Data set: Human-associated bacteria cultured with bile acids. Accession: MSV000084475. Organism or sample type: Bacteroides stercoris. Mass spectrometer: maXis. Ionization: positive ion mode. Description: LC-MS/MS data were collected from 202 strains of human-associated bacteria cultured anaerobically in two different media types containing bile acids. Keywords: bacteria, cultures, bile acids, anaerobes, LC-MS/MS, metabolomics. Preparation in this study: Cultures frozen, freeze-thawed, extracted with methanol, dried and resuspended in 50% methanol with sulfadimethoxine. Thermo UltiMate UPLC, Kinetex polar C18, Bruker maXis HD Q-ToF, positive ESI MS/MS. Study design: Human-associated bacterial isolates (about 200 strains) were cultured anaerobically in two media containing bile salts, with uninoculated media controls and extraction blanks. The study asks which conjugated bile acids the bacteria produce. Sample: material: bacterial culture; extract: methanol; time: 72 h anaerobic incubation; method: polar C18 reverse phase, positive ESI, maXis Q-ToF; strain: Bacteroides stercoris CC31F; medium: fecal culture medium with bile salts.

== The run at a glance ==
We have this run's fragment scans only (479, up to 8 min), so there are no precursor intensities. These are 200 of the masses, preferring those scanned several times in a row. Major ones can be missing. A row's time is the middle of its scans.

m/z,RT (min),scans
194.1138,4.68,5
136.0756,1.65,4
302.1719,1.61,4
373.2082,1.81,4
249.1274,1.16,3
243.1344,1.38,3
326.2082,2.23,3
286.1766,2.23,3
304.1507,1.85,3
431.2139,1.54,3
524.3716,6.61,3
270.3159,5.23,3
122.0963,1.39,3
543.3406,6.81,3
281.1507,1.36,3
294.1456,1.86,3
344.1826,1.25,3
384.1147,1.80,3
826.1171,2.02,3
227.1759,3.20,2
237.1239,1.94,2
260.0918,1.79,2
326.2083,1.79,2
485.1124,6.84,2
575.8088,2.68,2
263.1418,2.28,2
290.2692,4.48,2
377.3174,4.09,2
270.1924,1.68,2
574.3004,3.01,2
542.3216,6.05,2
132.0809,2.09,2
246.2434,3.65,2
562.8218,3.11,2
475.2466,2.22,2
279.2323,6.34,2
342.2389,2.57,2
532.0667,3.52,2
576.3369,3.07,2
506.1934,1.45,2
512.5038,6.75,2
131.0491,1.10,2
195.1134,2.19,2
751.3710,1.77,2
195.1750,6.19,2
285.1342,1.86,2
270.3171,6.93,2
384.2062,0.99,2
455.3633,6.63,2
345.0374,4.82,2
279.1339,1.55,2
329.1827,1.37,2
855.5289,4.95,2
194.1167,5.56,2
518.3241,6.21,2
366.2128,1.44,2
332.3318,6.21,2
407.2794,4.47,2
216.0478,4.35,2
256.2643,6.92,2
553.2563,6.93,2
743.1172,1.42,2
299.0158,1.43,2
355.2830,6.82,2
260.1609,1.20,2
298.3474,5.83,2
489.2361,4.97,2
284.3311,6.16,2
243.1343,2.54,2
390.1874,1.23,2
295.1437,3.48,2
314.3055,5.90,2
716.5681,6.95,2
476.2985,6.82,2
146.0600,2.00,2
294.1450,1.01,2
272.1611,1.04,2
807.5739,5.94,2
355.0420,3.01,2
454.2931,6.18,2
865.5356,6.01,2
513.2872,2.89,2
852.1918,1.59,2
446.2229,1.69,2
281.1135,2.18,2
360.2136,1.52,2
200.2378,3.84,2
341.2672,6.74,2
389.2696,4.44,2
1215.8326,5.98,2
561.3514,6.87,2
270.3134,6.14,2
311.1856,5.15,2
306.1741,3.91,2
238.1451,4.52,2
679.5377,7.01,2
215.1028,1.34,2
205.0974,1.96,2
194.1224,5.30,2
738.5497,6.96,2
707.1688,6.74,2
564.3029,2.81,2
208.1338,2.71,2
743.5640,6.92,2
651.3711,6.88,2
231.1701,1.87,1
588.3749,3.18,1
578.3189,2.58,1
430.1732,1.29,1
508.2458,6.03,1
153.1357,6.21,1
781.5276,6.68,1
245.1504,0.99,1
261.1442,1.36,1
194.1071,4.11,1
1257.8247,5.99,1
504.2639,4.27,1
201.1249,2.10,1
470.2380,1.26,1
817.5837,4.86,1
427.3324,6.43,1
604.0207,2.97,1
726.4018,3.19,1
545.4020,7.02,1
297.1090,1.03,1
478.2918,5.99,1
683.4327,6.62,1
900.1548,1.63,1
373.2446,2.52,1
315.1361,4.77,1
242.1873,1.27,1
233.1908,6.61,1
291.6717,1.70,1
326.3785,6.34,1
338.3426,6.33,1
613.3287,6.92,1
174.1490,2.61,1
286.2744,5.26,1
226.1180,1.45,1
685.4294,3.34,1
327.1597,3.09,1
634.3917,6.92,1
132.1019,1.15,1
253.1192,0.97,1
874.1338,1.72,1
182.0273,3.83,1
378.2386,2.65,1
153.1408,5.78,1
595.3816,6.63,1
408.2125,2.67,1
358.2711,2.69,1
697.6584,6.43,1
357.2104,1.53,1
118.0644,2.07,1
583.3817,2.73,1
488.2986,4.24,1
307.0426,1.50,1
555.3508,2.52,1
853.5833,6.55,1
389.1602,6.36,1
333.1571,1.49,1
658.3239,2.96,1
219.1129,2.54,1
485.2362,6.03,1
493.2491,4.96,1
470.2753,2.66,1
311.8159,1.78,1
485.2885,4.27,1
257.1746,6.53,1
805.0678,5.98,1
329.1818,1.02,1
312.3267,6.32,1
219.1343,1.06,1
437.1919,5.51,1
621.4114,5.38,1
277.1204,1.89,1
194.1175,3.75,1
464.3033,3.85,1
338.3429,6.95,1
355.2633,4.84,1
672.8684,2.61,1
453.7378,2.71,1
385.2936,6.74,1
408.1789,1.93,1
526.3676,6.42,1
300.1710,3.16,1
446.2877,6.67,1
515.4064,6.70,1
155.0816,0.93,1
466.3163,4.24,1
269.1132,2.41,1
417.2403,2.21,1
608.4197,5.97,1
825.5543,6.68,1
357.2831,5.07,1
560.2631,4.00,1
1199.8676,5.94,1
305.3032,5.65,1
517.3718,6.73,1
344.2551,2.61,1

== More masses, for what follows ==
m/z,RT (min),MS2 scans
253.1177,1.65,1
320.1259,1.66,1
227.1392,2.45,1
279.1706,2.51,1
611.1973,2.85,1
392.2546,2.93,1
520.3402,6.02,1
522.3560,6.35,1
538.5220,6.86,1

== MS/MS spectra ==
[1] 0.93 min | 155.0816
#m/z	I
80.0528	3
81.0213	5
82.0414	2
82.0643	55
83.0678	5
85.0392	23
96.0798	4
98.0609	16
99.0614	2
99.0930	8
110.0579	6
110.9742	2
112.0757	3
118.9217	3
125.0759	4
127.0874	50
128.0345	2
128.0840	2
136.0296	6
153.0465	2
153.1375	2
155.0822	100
[M+H]+ of C7H10N2O2; probably Cyclo-prolylglycine, O=C1NCC(=O)N2CCCC12 or a near isomer. (p = 0.78). Likely class: Carboxylic acids and derivatives.
Peaks:
82.0643: C5H8N+ (loss of C2H3NO2)
85.0392: C3H5N2O+ (loss of C4H6O)
96.0798: C6H10N+ (loss of CHNO2)
98.0609: C5H8NO+ (loss of C2H3NO)
112.0757: C6H10NO+ (loss of HNCO)
127.0874: C6H11N2O+ (loss of CO)
155.0822: C7H11N2O2+ (precursor)

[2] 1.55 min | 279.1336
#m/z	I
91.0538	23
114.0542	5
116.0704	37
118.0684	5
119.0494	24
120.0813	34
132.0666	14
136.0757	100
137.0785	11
Level 3: C14H18N2O4 | [M+H]+ | tyrosyl-proline or isomer | NC(Cc1ccc(O)cc1)C(=O)N1CCCC1C(=O)O.
Peaks:
91.0538: C7H7+
114.0542: C5H8NO2+
116.0704: C5H10NO2+
119.0494: C8H7O+
120.0813: C8H10N+
136.0757: C8H10NO+

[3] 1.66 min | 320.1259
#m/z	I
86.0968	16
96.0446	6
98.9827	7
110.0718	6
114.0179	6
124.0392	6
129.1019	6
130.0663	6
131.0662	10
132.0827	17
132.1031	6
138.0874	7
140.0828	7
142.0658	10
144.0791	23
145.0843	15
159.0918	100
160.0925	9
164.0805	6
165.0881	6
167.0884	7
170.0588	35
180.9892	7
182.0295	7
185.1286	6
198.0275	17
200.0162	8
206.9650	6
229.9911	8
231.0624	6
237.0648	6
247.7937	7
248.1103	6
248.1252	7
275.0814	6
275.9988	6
Tentatively Tryptophyl-Aspartate, NC(Cc1c[nH]c2ccccc12)C(=O)NC(CC(=O)O)C(=O)O or a related isomer (C15H17N3O5, [M+H]+). (p = 0.50).
Peaks:
86.0968: C5H12N+
96.0446: C5H6NO+
110.0718: C5H8N3+
114.0179: C4H4NO3+
124.0392: C6H6NO2+
129.1019: C6H13N2O+
138.0874: C3H12N3O3+
142.0658: C10H8N+
159.0918: C10H11N2+
198.0275: C7H6N2O5+•
237.0648: C14H9N2O2+

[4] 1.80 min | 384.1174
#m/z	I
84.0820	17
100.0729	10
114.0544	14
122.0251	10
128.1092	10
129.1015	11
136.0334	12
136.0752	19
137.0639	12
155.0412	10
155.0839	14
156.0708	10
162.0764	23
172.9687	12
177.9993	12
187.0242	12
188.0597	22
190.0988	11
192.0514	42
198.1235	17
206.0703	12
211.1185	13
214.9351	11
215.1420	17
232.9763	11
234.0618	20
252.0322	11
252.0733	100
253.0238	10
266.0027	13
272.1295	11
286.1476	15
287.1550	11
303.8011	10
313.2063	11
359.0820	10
[M+H]+ of C14H17N5O8, probably S-N6-succinyladenosine, O=C(O)CC(Nc1ncnc2c1ncn2C1OC(CO)C(O)C1O)C(=O)O. A better scan would help confirm this. (p = 0.71).
Peaks:
114.0544: C5H8NO2+
129.1015: C6H13N2O+
136.0752: C8H10NO+
192.0514: C7H6N5O2+
206.0703: C13H8N3+
211.1185: C9H15N4O2+
252.0322: C5H8N4O8+•
252.0733: C9H10N5O4+ from *n1cnc2c(NC(CC(=O)O)C(=O)O)ncnc21
Chance of each structure for C14H17N5O8 [M+H]+:
0.71 S-N6-succinyladenosine, O=C(O)CC(Nc1ncnc2c1ncn2C1OC(CO)C(O)C1O)C(=O)O
0.29 other

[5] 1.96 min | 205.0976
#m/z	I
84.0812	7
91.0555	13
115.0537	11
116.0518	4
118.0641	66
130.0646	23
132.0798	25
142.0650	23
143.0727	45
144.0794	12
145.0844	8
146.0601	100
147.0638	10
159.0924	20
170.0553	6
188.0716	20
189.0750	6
C11H12N2O2, seen as [M+H]+. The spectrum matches Tryptophan, NC(Cc1c[nH]c2ccccc12)C(=O)O (MSI level 2).
Peaks:
115.0537: C9H7+ (loss of C2H6N2O2)
118.0641: C8H8N+ from *c1c[nH]c2ccccc12
130.0646: C9H8N+ indolylmethyl (quinolinium)
132.0798: C9H10N+ from *Cc1c[nH]c2ccccc12
142.0650: C10H8N+ (loss of CH5NO2)
143.0727: C10H9N+•
146.0601: C9H8NO+ (loss of C2H5NO)
159.0924: C10H11N2+ tryptophan immonium
188.0716: C11H10NO2+ (loss of NH3)

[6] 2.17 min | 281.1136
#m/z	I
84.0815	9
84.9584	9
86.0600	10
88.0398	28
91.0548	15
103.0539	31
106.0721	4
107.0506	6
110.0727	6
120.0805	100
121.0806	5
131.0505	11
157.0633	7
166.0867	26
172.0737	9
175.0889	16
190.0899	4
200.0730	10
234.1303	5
C13H16N2O5, [M+H]+: Asp-Phe or an isomer (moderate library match). C(Cc1ccccc1)(N=C(O)C(N)CC(=O)O)C(=O)O.
Peaks:
88.0398: C3H6NO2+
91.0548: C7H7+
103.0539: C8H7+
120.0805: C8H10N+
166.0867: C9H12NO2+

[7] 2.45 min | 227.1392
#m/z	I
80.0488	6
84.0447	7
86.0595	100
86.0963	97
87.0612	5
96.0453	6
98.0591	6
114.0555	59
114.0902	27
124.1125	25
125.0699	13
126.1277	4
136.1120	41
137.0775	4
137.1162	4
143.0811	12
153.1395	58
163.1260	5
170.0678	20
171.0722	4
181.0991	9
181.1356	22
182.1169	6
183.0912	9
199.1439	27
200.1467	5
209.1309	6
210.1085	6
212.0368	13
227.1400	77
Level 3: C11H18N2O3 | [M+H]+ | cyclo(L-Leu-L-4-Hyp) or isomer | CC(C)CC1NC(=O)C2CC(O)CN2C1=O.
Peaks:
80.0488: C5H6N+
86.0595: C4H8NO+
86.0963: C5H12N+
114.0555: C5H8NO2+
124.1125: C8H14N+
136.1120: C9H14N+ (loss of C2H5NO3)
143.0811: C6H11N2O2+ (loss of C5H8O)
153.1395: C9H17N2+ (loss of C2H2O3)
170.0678: C7H10N2O3+•
182.1169: C10H16NO2+ (loss of CH3NO)
199.1439: C10H19N2O2+ (loss of CO)
227.1400: C11H19N2O3+ (precursor)

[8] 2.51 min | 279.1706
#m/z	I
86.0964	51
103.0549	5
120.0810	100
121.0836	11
Tentatively H-Phe-Leu-OH, CC(C)CC(NC(=O)C(N)Cc1ccccc1)C(=O)O or a related isomer (C15H22N2O3, [M+H]+). (p = 0.55).
Peaks:
86.0964: C5H12N+
103.0549: C8H7+
120.0810: C8H10N+

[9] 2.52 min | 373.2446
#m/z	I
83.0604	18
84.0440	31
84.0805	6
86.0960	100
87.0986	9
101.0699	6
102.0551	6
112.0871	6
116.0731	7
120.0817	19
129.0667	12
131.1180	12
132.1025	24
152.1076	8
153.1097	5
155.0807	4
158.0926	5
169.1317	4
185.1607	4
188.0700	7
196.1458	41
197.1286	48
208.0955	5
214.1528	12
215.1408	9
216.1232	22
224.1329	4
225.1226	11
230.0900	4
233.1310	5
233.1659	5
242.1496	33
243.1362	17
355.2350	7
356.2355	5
Tentatively Gln-Leu-Ile, CCC(C)C(NC(=O)C(CC(C)C)NC(=O)C(N)CCC(N)=O)C(=O)O or a related isomer (C17H32N4O5, [M+H]+). (p = 0.51).
Peaks:
83.0604: C4H7N2+
84.0440: C4H6NO+
84.0805: C5H10N+
86.0960: C5H12N+
101.0699: C4H9N2O+
102.0551: C4H8NO2+
112.0871: C5H10N3+
120.0817: C8H10N+
129.0667: C5H9N2O2+
131.1180: C6H15N2O+
132.1025: C6H14NO2+
152.1076: C9H14NO+
155.0807: C7H11N2O2+
158.0926: C6H12N3O2+
188.0700: C11H10NO2+
197.1286: C10H17N2O2+
216.1232: C10H18NO4+
225.1226: C11H17N2O3+
233.1659: C14H21N2O+
242.1496: C11H20N3O3+
243.1362: C14H17N3O+•
355.2350: C17H31N4O4+ (loss of H2O)

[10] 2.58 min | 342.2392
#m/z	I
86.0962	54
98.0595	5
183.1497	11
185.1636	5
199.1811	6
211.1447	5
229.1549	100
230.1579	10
diprotin A, CCC(C)C(N)C(=O)N1CCCC1C(=O)NC(C(=O)O)C(C)CC or a close isomer (C17H31N3O4, [M+H]+). (p = 0.97).
Peaks:
86.0962: C5H12N+
98.0595: C5H8NO+
183.1497: C10H19N2O+
199.1811: C11H23N2O+
211.1447: C11H19N2O2+
229.1549: C11H21N2O3+
Chance of each structure for C17H31N3O4 [M+H]+:
0.19 diprotin A, CCC(C)C(N)C(=O)N1CCCC1C(=O)NC(C(=O)O)C(C)CC
0.07 Leu-Pro-Ile, CCC(C)C(NC(=O)C1CCCN1C(=O)C(N)CC(C)C)C(=O)O
0.06 Ile-Pro-Leu, CCC(C)C(N)C(=O)N1CCCC1C(=O)NC(CC(C)C)C(=O)O
0.05 Leu-Pro-Leu, CC(C)CC(N)C(=O)N1CCCC1C(=O)NC(CC(C)C)C(=O)O
0.63 other

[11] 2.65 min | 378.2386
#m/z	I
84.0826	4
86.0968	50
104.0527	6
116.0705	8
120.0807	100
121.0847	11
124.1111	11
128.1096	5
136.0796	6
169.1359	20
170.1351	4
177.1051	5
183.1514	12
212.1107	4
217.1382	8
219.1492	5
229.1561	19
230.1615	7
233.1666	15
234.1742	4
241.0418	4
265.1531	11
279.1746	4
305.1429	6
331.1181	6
Tentatively Phe-Leu-Val, CC(C)CC(NC(=O)C(N)Cc1ccccc1)C(=O)NC(C(=O)O)C(C)C or a related isomer (C20H31N3O4, [M+H]+). (p = 0.51).
Peaks:
86.0968: C5H12N+
116.0705: C5H10NO2+
120.0807: C8H10N+
124.1111: C8H14N+
219.1492: C13H19N2O+
229.1561: C14H19N3+•
265.1531: C14H21N2O3+

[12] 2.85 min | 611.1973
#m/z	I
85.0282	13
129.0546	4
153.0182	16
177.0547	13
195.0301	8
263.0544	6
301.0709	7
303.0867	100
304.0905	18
Tentatively Hesperidin, COc1ccc(C2CC(=O)c3c(O)cc(OC4OC(COC5OC(C)C(O)C(O)C5O)C(O)C(O)C4O)cc3O2)cc1O or a related isomer (C28H34O15, [M+H]+). (p = 0.52).
Peaks:
85.0282: C4H5O2+
129.0546: C6H9O3+
153.0182: C7H5O4+
177.0547: C10H9O3+
263.0544: C13H11O6+
301.0709: C16H13O6+
303.0867: C16H15O6+

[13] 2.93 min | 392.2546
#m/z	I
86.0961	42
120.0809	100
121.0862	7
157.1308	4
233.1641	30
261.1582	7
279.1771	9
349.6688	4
Tentatively Phe-Leu-Ile, CCC(C)C(NC(=O)C(CC(C)C)NC(=O)C(N)Cc1ccccc1)C(=O)O or a related isomer (C21H33N3O4, [M+H]+). (p = 0.52).
Peaks:
86.0961: C5H12N+
120.0809: C8H10N+
233.1641: C14H21N2O+
261.1582: C15H21N2O2+

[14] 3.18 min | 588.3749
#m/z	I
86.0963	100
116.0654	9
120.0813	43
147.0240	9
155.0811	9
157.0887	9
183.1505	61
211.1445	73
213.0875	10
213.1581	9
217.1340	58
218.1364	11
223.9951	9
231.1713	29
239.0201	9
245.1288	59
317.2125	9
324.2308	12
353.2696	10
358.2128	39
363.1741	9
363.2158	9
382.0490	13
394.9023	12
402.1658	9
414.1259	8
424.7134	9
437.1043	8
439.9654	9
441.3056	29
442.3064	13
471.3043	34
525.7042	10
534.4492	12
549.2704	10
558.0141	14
Tentatively CCC(C)C(NC(=O)C1CCCN1C(=O)C(N)Cc1ccccc1)C(=O)NC(CC(C)C)C(=O)NC(C(=O)O)C(C)C or a related isomer (C31H49N5O6, [M+H]+). (p = 0.51). Likely class: Polypeptides.
Peaks:
86.0963: C5H12N+
120.0813: C8H10N+
155.0811: C7H11N2O2+
211.1445: C11H19N2O2+
213.0875: C9H13N2O4+
217.1340: C13H17N2O+
231.1713: C11H23N2O3+
245.1288: C14H17N2O2+
317.2125: C20H29O3+
358.2128: C20H28N3O3+
363.2158: C21H31O5+
402.1658: C20H24N3O6+
441.3056: C22H41N4O5+
471.3043: C22H41N5O6+•
Chance of each structure for C31H49N5O6 [M+H]+:
0.09 CCC(C)C(NC(=O)C(NC(=O)C1CCCN1C(=O)C(N)Cc1ccccc1)C(C)CC)C(=O)NC(C(=O)O)C(C)C
0.09 CCC(C)C(NC(=O)C1CCCN1C(=O)C(N)Cc1ccccc1)C(=O)NC(CC(C)C)C(=O)NC(C(=O)O)C(C)C
0.82 other

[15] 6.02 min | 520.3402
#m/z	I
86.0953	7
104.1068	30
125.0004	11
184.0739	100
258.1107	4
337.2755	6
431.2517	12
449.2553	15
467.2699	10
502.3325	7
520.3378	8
lysophosphatidylcholine; LPC 18:2; C26H50NO7P; [M+H]+.
Peaks:
104.1068: C5H14NO+
125.0004: C2H6O4P+
184.0739: C5H15NO4P+
258.1107: C8H21NO6P+
520.3378: C26H51NO7P+ (precursor)

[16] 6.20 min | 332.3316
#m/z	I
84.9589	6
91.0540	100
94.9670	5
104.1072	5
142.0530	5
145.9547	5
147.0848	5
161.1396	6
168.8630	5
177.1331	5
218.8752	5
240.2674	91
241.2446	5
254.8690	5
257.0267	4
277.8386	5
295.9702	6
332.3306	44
Tentatively Benzyl-dimethyl-tetradecylammonium, CCCCCCCCCCCCCC[N+](C)(C)Cc1ccccc1 or a related isomer (C23H42N, [M]+). (p = 0.56).
Peaks:
91.0540: C7H7+
240.2674: C16H34N+ (loss of C7H8)
332.3306: C23H42N+ (precursor)

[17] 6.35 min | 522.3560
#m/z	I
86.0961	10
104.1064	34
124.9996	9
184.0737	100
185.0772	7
[M+H]+ of LPC 18:1, C26H52NO7P (rule-based lipid annotation).
Peaks:
86.0961: C5H12N+
104.1064: C5H14NO+
124.9996: C2H6O4P+
184.0737: C5H15NO4P+

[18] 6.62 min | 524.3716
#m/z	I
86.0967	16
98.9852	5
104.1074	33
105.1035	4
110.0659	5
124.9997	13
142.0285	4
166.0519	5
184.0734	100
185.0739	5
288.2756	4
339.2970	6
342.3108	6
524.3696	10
Fragments are those of a lysophosphatidylcholine. Mass fits LPC 18:0, C26H54NO7P, as [M+H]+. Branching and the place of the chain on the backbone are not determined.
Peaks:
86.0967: C5H12N+
104.1074: C5H14NO+
124.9997: C2H6O4P+
184.0734: C5H15NO4P+
524.3696: C26H55NO7P+ (precursor)

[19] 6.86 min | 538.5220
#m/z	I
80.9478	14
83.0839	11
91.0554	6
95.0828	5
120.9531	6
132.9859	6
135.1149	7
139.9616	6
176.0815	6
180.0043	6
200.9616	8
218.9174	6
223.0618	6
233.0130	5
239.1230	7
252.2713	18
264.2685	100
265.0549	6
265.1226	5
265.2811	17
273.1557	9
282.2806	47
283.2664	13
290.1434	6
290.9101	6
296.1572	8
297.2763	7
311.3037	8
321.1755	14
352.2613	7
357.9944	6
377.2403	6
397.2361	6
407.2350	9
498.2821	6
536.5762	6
Cer 18:1;O2/16:0, C34H67NO3, [M+H]+; ceramide by its class-specific fragments.
Peaks:
264.2685: C18H34N+
282.2806: C18H36NO+

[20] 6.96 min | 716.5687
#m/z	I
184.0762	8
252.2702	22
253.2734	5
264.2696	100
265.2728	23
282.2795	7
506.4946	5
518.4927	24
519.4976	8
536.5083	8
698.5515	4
Probably HexCer 34:1;O3, C40H77NO9, as [M+H]+. (p = 0.71).
Peaks:
184.0762: C12H10NO+
264.2696: C18H34N+
282.2795: C18H36NO+
506.4946: C33H64NO2+
518.4927: C34H64NO2+

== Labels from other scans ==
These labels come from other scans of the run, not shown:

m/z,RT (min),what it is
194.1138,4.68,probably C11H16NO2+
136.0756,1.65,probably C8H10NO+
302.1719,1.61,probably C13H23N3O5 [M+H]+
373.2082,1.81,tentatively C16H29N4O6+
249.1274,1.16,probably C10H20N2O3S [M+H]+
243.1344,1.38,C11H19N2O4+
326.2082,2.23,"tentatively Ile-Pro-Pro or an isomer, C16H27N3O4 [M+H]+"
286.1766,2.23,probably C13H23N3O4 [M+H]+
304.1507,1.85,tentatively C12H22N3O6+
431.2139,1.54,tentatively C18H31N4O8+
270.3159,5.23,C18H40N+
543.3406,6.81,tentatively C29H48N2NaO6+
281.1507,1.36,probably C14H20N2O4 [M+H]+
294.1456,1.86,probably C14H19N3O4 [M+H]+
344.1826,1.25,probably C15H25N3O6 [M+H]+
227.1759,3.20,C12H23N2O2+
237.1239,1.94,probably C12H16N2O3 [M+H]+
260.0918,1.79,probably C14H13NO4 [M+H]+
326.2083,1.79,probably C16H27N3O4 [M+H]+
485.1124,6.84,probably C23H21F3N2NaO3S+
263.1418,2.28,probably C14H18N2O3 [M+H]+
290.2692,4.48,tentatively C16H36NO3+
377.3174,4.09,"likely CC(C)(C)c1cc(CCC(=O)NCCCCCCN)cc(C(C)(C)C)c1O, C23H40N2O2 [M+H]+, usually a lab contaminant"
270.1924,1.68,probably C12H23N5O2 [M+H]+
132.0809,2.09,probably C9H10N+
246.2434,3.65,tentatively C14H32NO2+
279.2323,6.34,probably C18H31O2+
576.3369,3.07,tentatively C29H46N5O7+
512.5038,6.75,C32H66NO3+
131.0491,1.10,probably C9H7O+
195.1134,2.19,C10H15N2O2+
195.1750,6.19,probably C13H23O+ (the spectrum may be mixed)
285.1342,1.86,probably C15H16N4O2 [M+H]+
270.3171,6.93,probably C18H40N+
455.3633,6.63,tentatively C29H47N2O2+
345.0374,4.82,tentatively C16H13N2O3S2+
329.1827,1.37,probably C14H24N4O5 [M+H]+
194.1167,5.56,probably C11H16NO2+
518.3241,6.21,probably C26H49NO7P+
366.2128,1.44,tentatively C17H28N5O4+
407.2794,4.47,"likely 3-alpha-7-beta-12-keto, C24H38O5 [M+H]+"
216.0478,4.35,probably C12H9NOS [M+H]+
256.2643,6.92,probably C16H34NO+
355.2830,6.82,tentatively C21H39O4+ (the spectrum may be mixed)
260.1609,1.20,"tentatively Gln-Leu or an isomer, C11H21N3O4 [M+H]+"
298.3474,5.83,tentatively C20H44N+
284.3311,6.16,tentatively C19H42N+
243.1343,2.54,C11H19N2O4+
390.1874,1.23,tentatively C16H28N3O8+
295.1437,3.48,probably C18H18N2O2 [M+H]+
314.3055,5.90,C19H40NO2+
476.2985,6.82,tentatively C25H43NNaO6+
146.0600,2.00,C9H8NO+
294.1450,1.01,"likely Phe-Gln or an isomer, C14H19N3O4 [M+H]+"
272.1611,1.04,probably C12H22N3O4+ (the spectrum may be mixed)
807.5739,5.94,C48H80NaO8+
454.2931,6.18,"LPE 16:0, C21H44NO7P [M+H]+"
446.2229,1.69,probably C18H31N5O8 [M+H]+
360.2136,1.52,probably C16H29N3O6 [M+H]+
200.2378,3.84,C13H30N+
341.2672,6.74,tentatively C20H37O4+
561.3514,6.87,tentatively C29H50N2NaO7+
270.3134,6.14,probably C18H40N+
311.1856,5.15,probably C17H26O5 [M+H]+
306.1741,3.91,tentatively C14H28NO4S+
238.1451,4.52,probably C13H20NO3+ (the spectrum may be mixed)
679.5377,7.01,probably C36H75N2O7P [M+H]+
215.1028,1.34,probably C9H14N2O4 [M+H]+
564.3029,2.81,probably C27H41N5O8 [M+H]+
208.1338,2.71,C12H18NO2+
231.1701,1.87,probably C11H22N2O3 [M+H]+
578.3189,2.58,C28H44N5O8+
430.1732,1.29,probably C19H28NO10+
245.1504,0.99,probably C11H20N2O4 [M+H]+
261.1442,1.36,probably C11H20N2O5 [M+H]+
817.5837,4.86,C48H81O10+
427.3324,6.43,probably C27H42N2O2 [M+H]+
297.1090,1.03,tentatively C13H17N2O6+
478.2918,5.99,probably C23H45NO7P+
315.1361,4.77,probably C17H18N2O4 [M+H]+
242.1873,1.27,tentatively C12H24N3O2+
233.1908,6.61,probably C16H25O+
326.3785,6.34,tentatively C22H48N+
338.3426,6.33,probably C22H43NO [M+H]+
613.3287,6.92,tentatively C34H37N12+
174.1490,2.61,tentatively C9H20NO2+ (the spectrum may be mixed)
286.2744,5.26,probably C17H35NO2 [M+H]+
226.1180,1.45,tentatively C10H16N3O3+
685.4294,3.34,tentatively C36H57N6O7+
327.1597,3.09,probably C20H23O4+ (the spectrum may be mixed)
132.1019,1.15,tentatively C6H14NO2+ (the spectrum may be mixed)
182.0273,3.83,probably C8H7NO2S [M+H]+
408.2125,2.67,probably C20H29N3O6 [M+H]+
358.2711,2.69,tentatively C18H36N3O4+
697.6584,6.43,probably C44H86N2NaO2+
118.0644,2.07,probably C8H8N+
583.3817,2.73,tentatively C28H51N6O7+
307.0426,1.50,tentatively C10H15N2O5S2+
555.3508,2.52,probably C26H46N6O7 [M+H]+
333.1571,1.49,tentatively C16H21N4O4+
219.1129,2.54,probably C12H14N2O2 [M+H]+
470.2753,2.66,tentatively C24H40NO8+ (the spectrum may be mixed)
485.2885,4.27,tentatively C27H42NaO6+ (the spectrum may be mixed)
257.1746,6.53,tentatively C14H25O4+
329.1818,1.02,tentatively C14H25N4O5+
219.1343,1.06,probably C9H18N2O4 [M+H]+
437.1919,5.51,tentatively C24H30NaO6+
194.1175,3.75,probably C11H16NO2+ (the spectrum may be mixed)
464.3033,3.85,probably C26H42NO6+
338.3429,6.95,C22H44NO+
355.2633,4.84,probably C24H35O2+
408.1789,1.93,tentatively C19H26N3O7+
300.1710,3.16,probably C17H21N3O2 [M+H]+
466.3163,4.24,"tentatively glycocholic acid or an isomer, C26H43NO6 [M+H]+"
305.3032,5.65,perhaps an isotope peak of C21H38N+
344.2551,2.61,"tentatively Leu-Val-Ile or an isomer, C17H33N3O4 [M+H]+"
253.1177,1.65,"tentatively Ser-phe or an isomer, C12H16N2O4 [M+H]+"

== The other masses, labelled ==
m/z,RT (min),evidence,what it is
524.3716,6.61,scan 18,"LPC 18:0, C26H54NO7P [M+H]+"
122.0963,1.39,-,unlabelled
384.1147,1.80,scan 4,"likely S-N6-succinyladenosine, C14H17N5O8 [M+H]+"
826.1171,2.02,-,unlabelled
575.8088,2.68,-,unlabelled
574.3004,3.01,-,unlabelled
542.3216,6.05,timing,probably [M+Na]+ of the molecule that gives 520.3402 (LPC 18:2)
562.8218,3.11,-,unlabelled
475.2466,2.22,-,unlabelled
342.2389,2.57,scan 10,"diprotin A or an isomer, C17H31N3O4 [M+H]+"
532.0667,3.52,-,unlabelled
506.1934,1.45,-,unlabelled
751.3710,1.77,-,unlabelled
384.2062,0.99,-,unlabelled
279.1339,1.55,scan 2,"tentatively tyrosyl-proline or an isomer, C14H18N2O4 [M+H]+"
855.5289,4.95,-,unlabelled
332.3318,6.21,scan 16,"tentatively Benzyl-dimethyl-tetradecylammonium or an isomer, C23H42N [M]+, usually a lab contaminant"
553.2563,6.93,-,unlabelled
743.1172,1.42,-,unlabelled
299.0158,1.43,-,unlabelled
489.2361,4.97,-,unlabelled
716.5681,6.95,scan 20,"likely HexCer 34:1;O3, C40H77NO9 [M+H]+"
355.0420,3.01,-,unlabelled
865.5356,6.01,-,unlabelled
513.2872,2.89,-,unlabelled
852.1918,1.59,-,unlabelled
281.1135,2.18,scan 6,"tentatively Asp-Phe or an isomer, C13H16N2O5 [M+H]+"
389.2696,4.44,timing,probably [M+H-H2O]+ of the molecule that gives 407.2794 (likely 3-alpha-7-beta-12-keto)
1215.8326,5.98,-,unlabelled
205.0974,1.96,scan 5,"putatively Tryptophan, C11H12N2O2 [M+H]+"
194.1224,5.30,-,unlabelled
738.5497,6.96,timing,probably [M+Na]+ of the molecule that gives 716.5681 (likely HexCer 34:1;O3)
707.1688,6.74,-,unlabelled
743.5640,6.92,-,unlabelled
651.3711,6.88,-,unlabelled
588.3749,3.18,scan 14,"tentatively CCC(C)C(NC(=O)C1CCCN1C(=O)C(N)Cc1ccccc1)C(=O)NC(CC(C)C)C(=O)NC(C(=O)O)C(C)C or an isomer, C31H49N5O6 [M+H]+"
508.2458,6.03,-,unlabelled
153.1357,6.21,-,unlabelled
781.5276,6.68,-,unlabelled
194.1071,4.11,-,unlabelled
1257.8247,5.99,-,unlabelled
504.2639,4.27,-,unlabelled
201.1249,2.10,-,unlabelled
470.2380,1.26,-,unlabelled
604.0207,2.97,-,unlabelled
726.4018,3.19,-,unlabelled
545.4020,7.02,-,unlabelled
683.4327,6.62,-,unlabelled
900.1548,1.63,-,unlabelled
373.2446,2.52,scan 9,"tentatively Gln-Leu-Ile or an isomer, C17H32N4O5 [M+H]+"
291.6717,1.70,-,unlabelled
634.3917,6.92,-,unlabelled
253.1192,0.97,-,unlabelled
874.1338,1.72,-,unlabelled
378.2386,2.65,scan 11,"tentatively Phe-Leu-Val or an isomer, C20H31N3O4 [M+H]+"
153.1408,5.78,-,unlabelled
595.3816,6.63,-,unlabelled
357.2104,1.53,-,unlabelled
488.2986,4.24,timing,probably [M+Na]+ of the molecule that gives 466.3163 (tentatively glycocholic acid or an isomer)
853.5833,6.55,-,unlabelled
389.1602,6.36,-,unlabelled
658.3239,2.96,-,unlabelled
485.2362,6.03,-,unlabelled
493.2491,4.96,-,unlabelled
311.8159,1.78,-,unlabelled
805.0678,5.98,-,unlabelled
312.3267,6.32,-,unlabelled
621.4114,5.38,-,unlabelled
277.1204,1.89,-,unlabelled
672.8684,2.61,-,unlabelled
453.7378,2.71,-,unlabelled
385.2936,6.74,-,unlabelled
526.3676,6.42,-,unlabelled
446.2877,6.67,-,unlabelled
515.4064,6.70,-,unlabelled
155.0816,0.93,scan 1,"likely Cyclo-prolylglycine or an isomer, C7H10N2O2 [M+H]+"
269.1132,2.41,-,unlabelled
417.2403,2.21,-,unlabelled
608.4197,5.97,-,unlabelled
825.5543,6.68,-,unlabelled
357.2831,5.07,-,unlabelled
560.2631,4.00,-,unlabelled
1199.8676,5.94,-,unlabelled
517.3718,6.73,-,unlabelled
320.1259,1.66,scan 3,"tentatively Tryptophyl-Aspartate or an isomer, C15H17N3O5 [M+H]+"
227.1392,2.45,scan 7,"tentatively cyclo(L-Leu-L-4-Hyp) or an isomer, C11H18N2O3 [M+H]+"
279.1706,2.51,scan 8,"tentatively H-Phe-Leu-OH or an isomer, C15H22N2O3 [M+H]+"
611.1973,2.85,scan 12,"tentatively Hesperidin or an isomer, C28H34O15 [M+H]+"
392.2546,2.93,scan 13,"tentatively Phe-Leu-Ile or an isomer, C21H33N3O4 [M+H]+"
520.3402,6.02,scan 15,"LPC 18:2, C26H50NO7P [M+H]+"
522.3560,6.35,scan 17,"LPC 18:1, C26H52NO7P [M+H]+"
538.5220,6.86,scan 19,"Cer 18:1;O2/16:0, C34H67NO3 [M+H]+"

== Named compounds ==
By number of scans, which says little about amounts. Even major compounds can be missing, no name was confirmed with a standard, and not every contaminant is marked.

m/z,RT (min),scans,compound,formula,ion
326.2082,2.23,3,tentatively Ile-Pro-Pro or an isomer,C16H27N3O4,[M+H]+
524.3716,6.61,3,LPC 18:0,C26H54NO7P,[M+H]+
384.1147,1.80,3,likely S-N6-succinyladenosine,C14H17N5O8,[M+H]+
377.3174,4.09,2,"likely CC(C)(C)c1cc(CCC(=O)NCCCCCCN)cc(C(C)(C)C)c1O, usually a lab contaminant",C23H40N2O2,[M+H]+
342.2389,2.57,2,diprotin A or an isomer,C17H31N3O4,[M+H]+
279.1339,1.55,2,tentatively tyrosyl-proline or an isomer,C14H18N2O4,[M+H]+
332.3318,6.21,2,"tentatively Benzyl-dimethyl-tetradecylammonium or an isomer, usually a lab contaminant",C23H42N,[M]+
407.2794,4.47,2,likely 3-alpha-7-beta-12-keto,C24H38O5,[M+H]+
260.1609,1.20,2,tentatively Gln-Leu or an isomer,C11H21N3O4,[M+H]+
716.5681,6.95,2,likely HexCer 34:1;O3,C40H77NO9,[M+H]+
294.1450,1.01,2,likely Phe-Gln or an isomer,C14H19N3O4,[M+H]+
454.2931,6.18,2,LPE 16:0,C21H44NO7P,[M+H]+
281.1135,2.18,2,tentatively Asp-Phe or an isomer,C13H16N2O5,[M+H]+
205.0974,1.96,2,putatively Tryptophan,C11H12N2O2,[M+H]+
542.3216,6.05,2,LPC 18:2,C26H50NO7P,probably [M+Na]+
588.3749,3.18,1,tentatively CCC(C)C(NC(=O)C1CCCN1C(=O)C(N)Cc1ccccc1)C(=O)NC(CC(C)C)C(=O)NC(C(=O)O)C(C)C or an isomer,C31H49N5O6,[M+H]+
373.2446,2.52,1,tentatively Gln-Leu-Ile or an isomer,C17H32N4O5,[M+H]+
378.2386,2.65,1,tentatively Phe-Leu-Val or an isomer,C20H31N3O4,[M+H]+
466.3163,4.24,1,tentatively glycocholic acid or an isomer,C26H43NO6,[M+H]+
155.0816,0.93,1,likely Cyclo-prolylglycine or an isomer,C7H10N2O2,[M+H]+
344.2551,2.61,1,tentatively Leu-Val-Ile or an isomer,C17H33N3O4,[M+H]+
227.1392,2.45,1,tentatively cyclo(L-Leu-L-4-Hyp) or an isomer,C11H18N2O3,[M+H]+
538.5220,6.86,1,Cer 18:1;O2/16:0,C34H67NO3,[M+H]+
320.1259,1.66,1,tentatively Tryptophyl-Aspartate or an isomer,C15H17N3O5,[M+H]+
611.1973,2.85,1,tentatively Hesperidin or an isomer,C28H34O15,[M+H]+
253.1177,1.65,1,tentatively Ser-phe or an isomer,C12H16N2O4,[M+H]+
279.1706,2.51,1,tentatively H-Phe-Leu-OH or an isomer,C15H22N2O3,[M+H]+
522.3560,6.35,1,LPC 18:1,C26H52NO7P,[M+H]+
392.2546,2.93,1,tentatively Phe-Leu-Ile or an isomer,C21H33N3O4,[M+H]+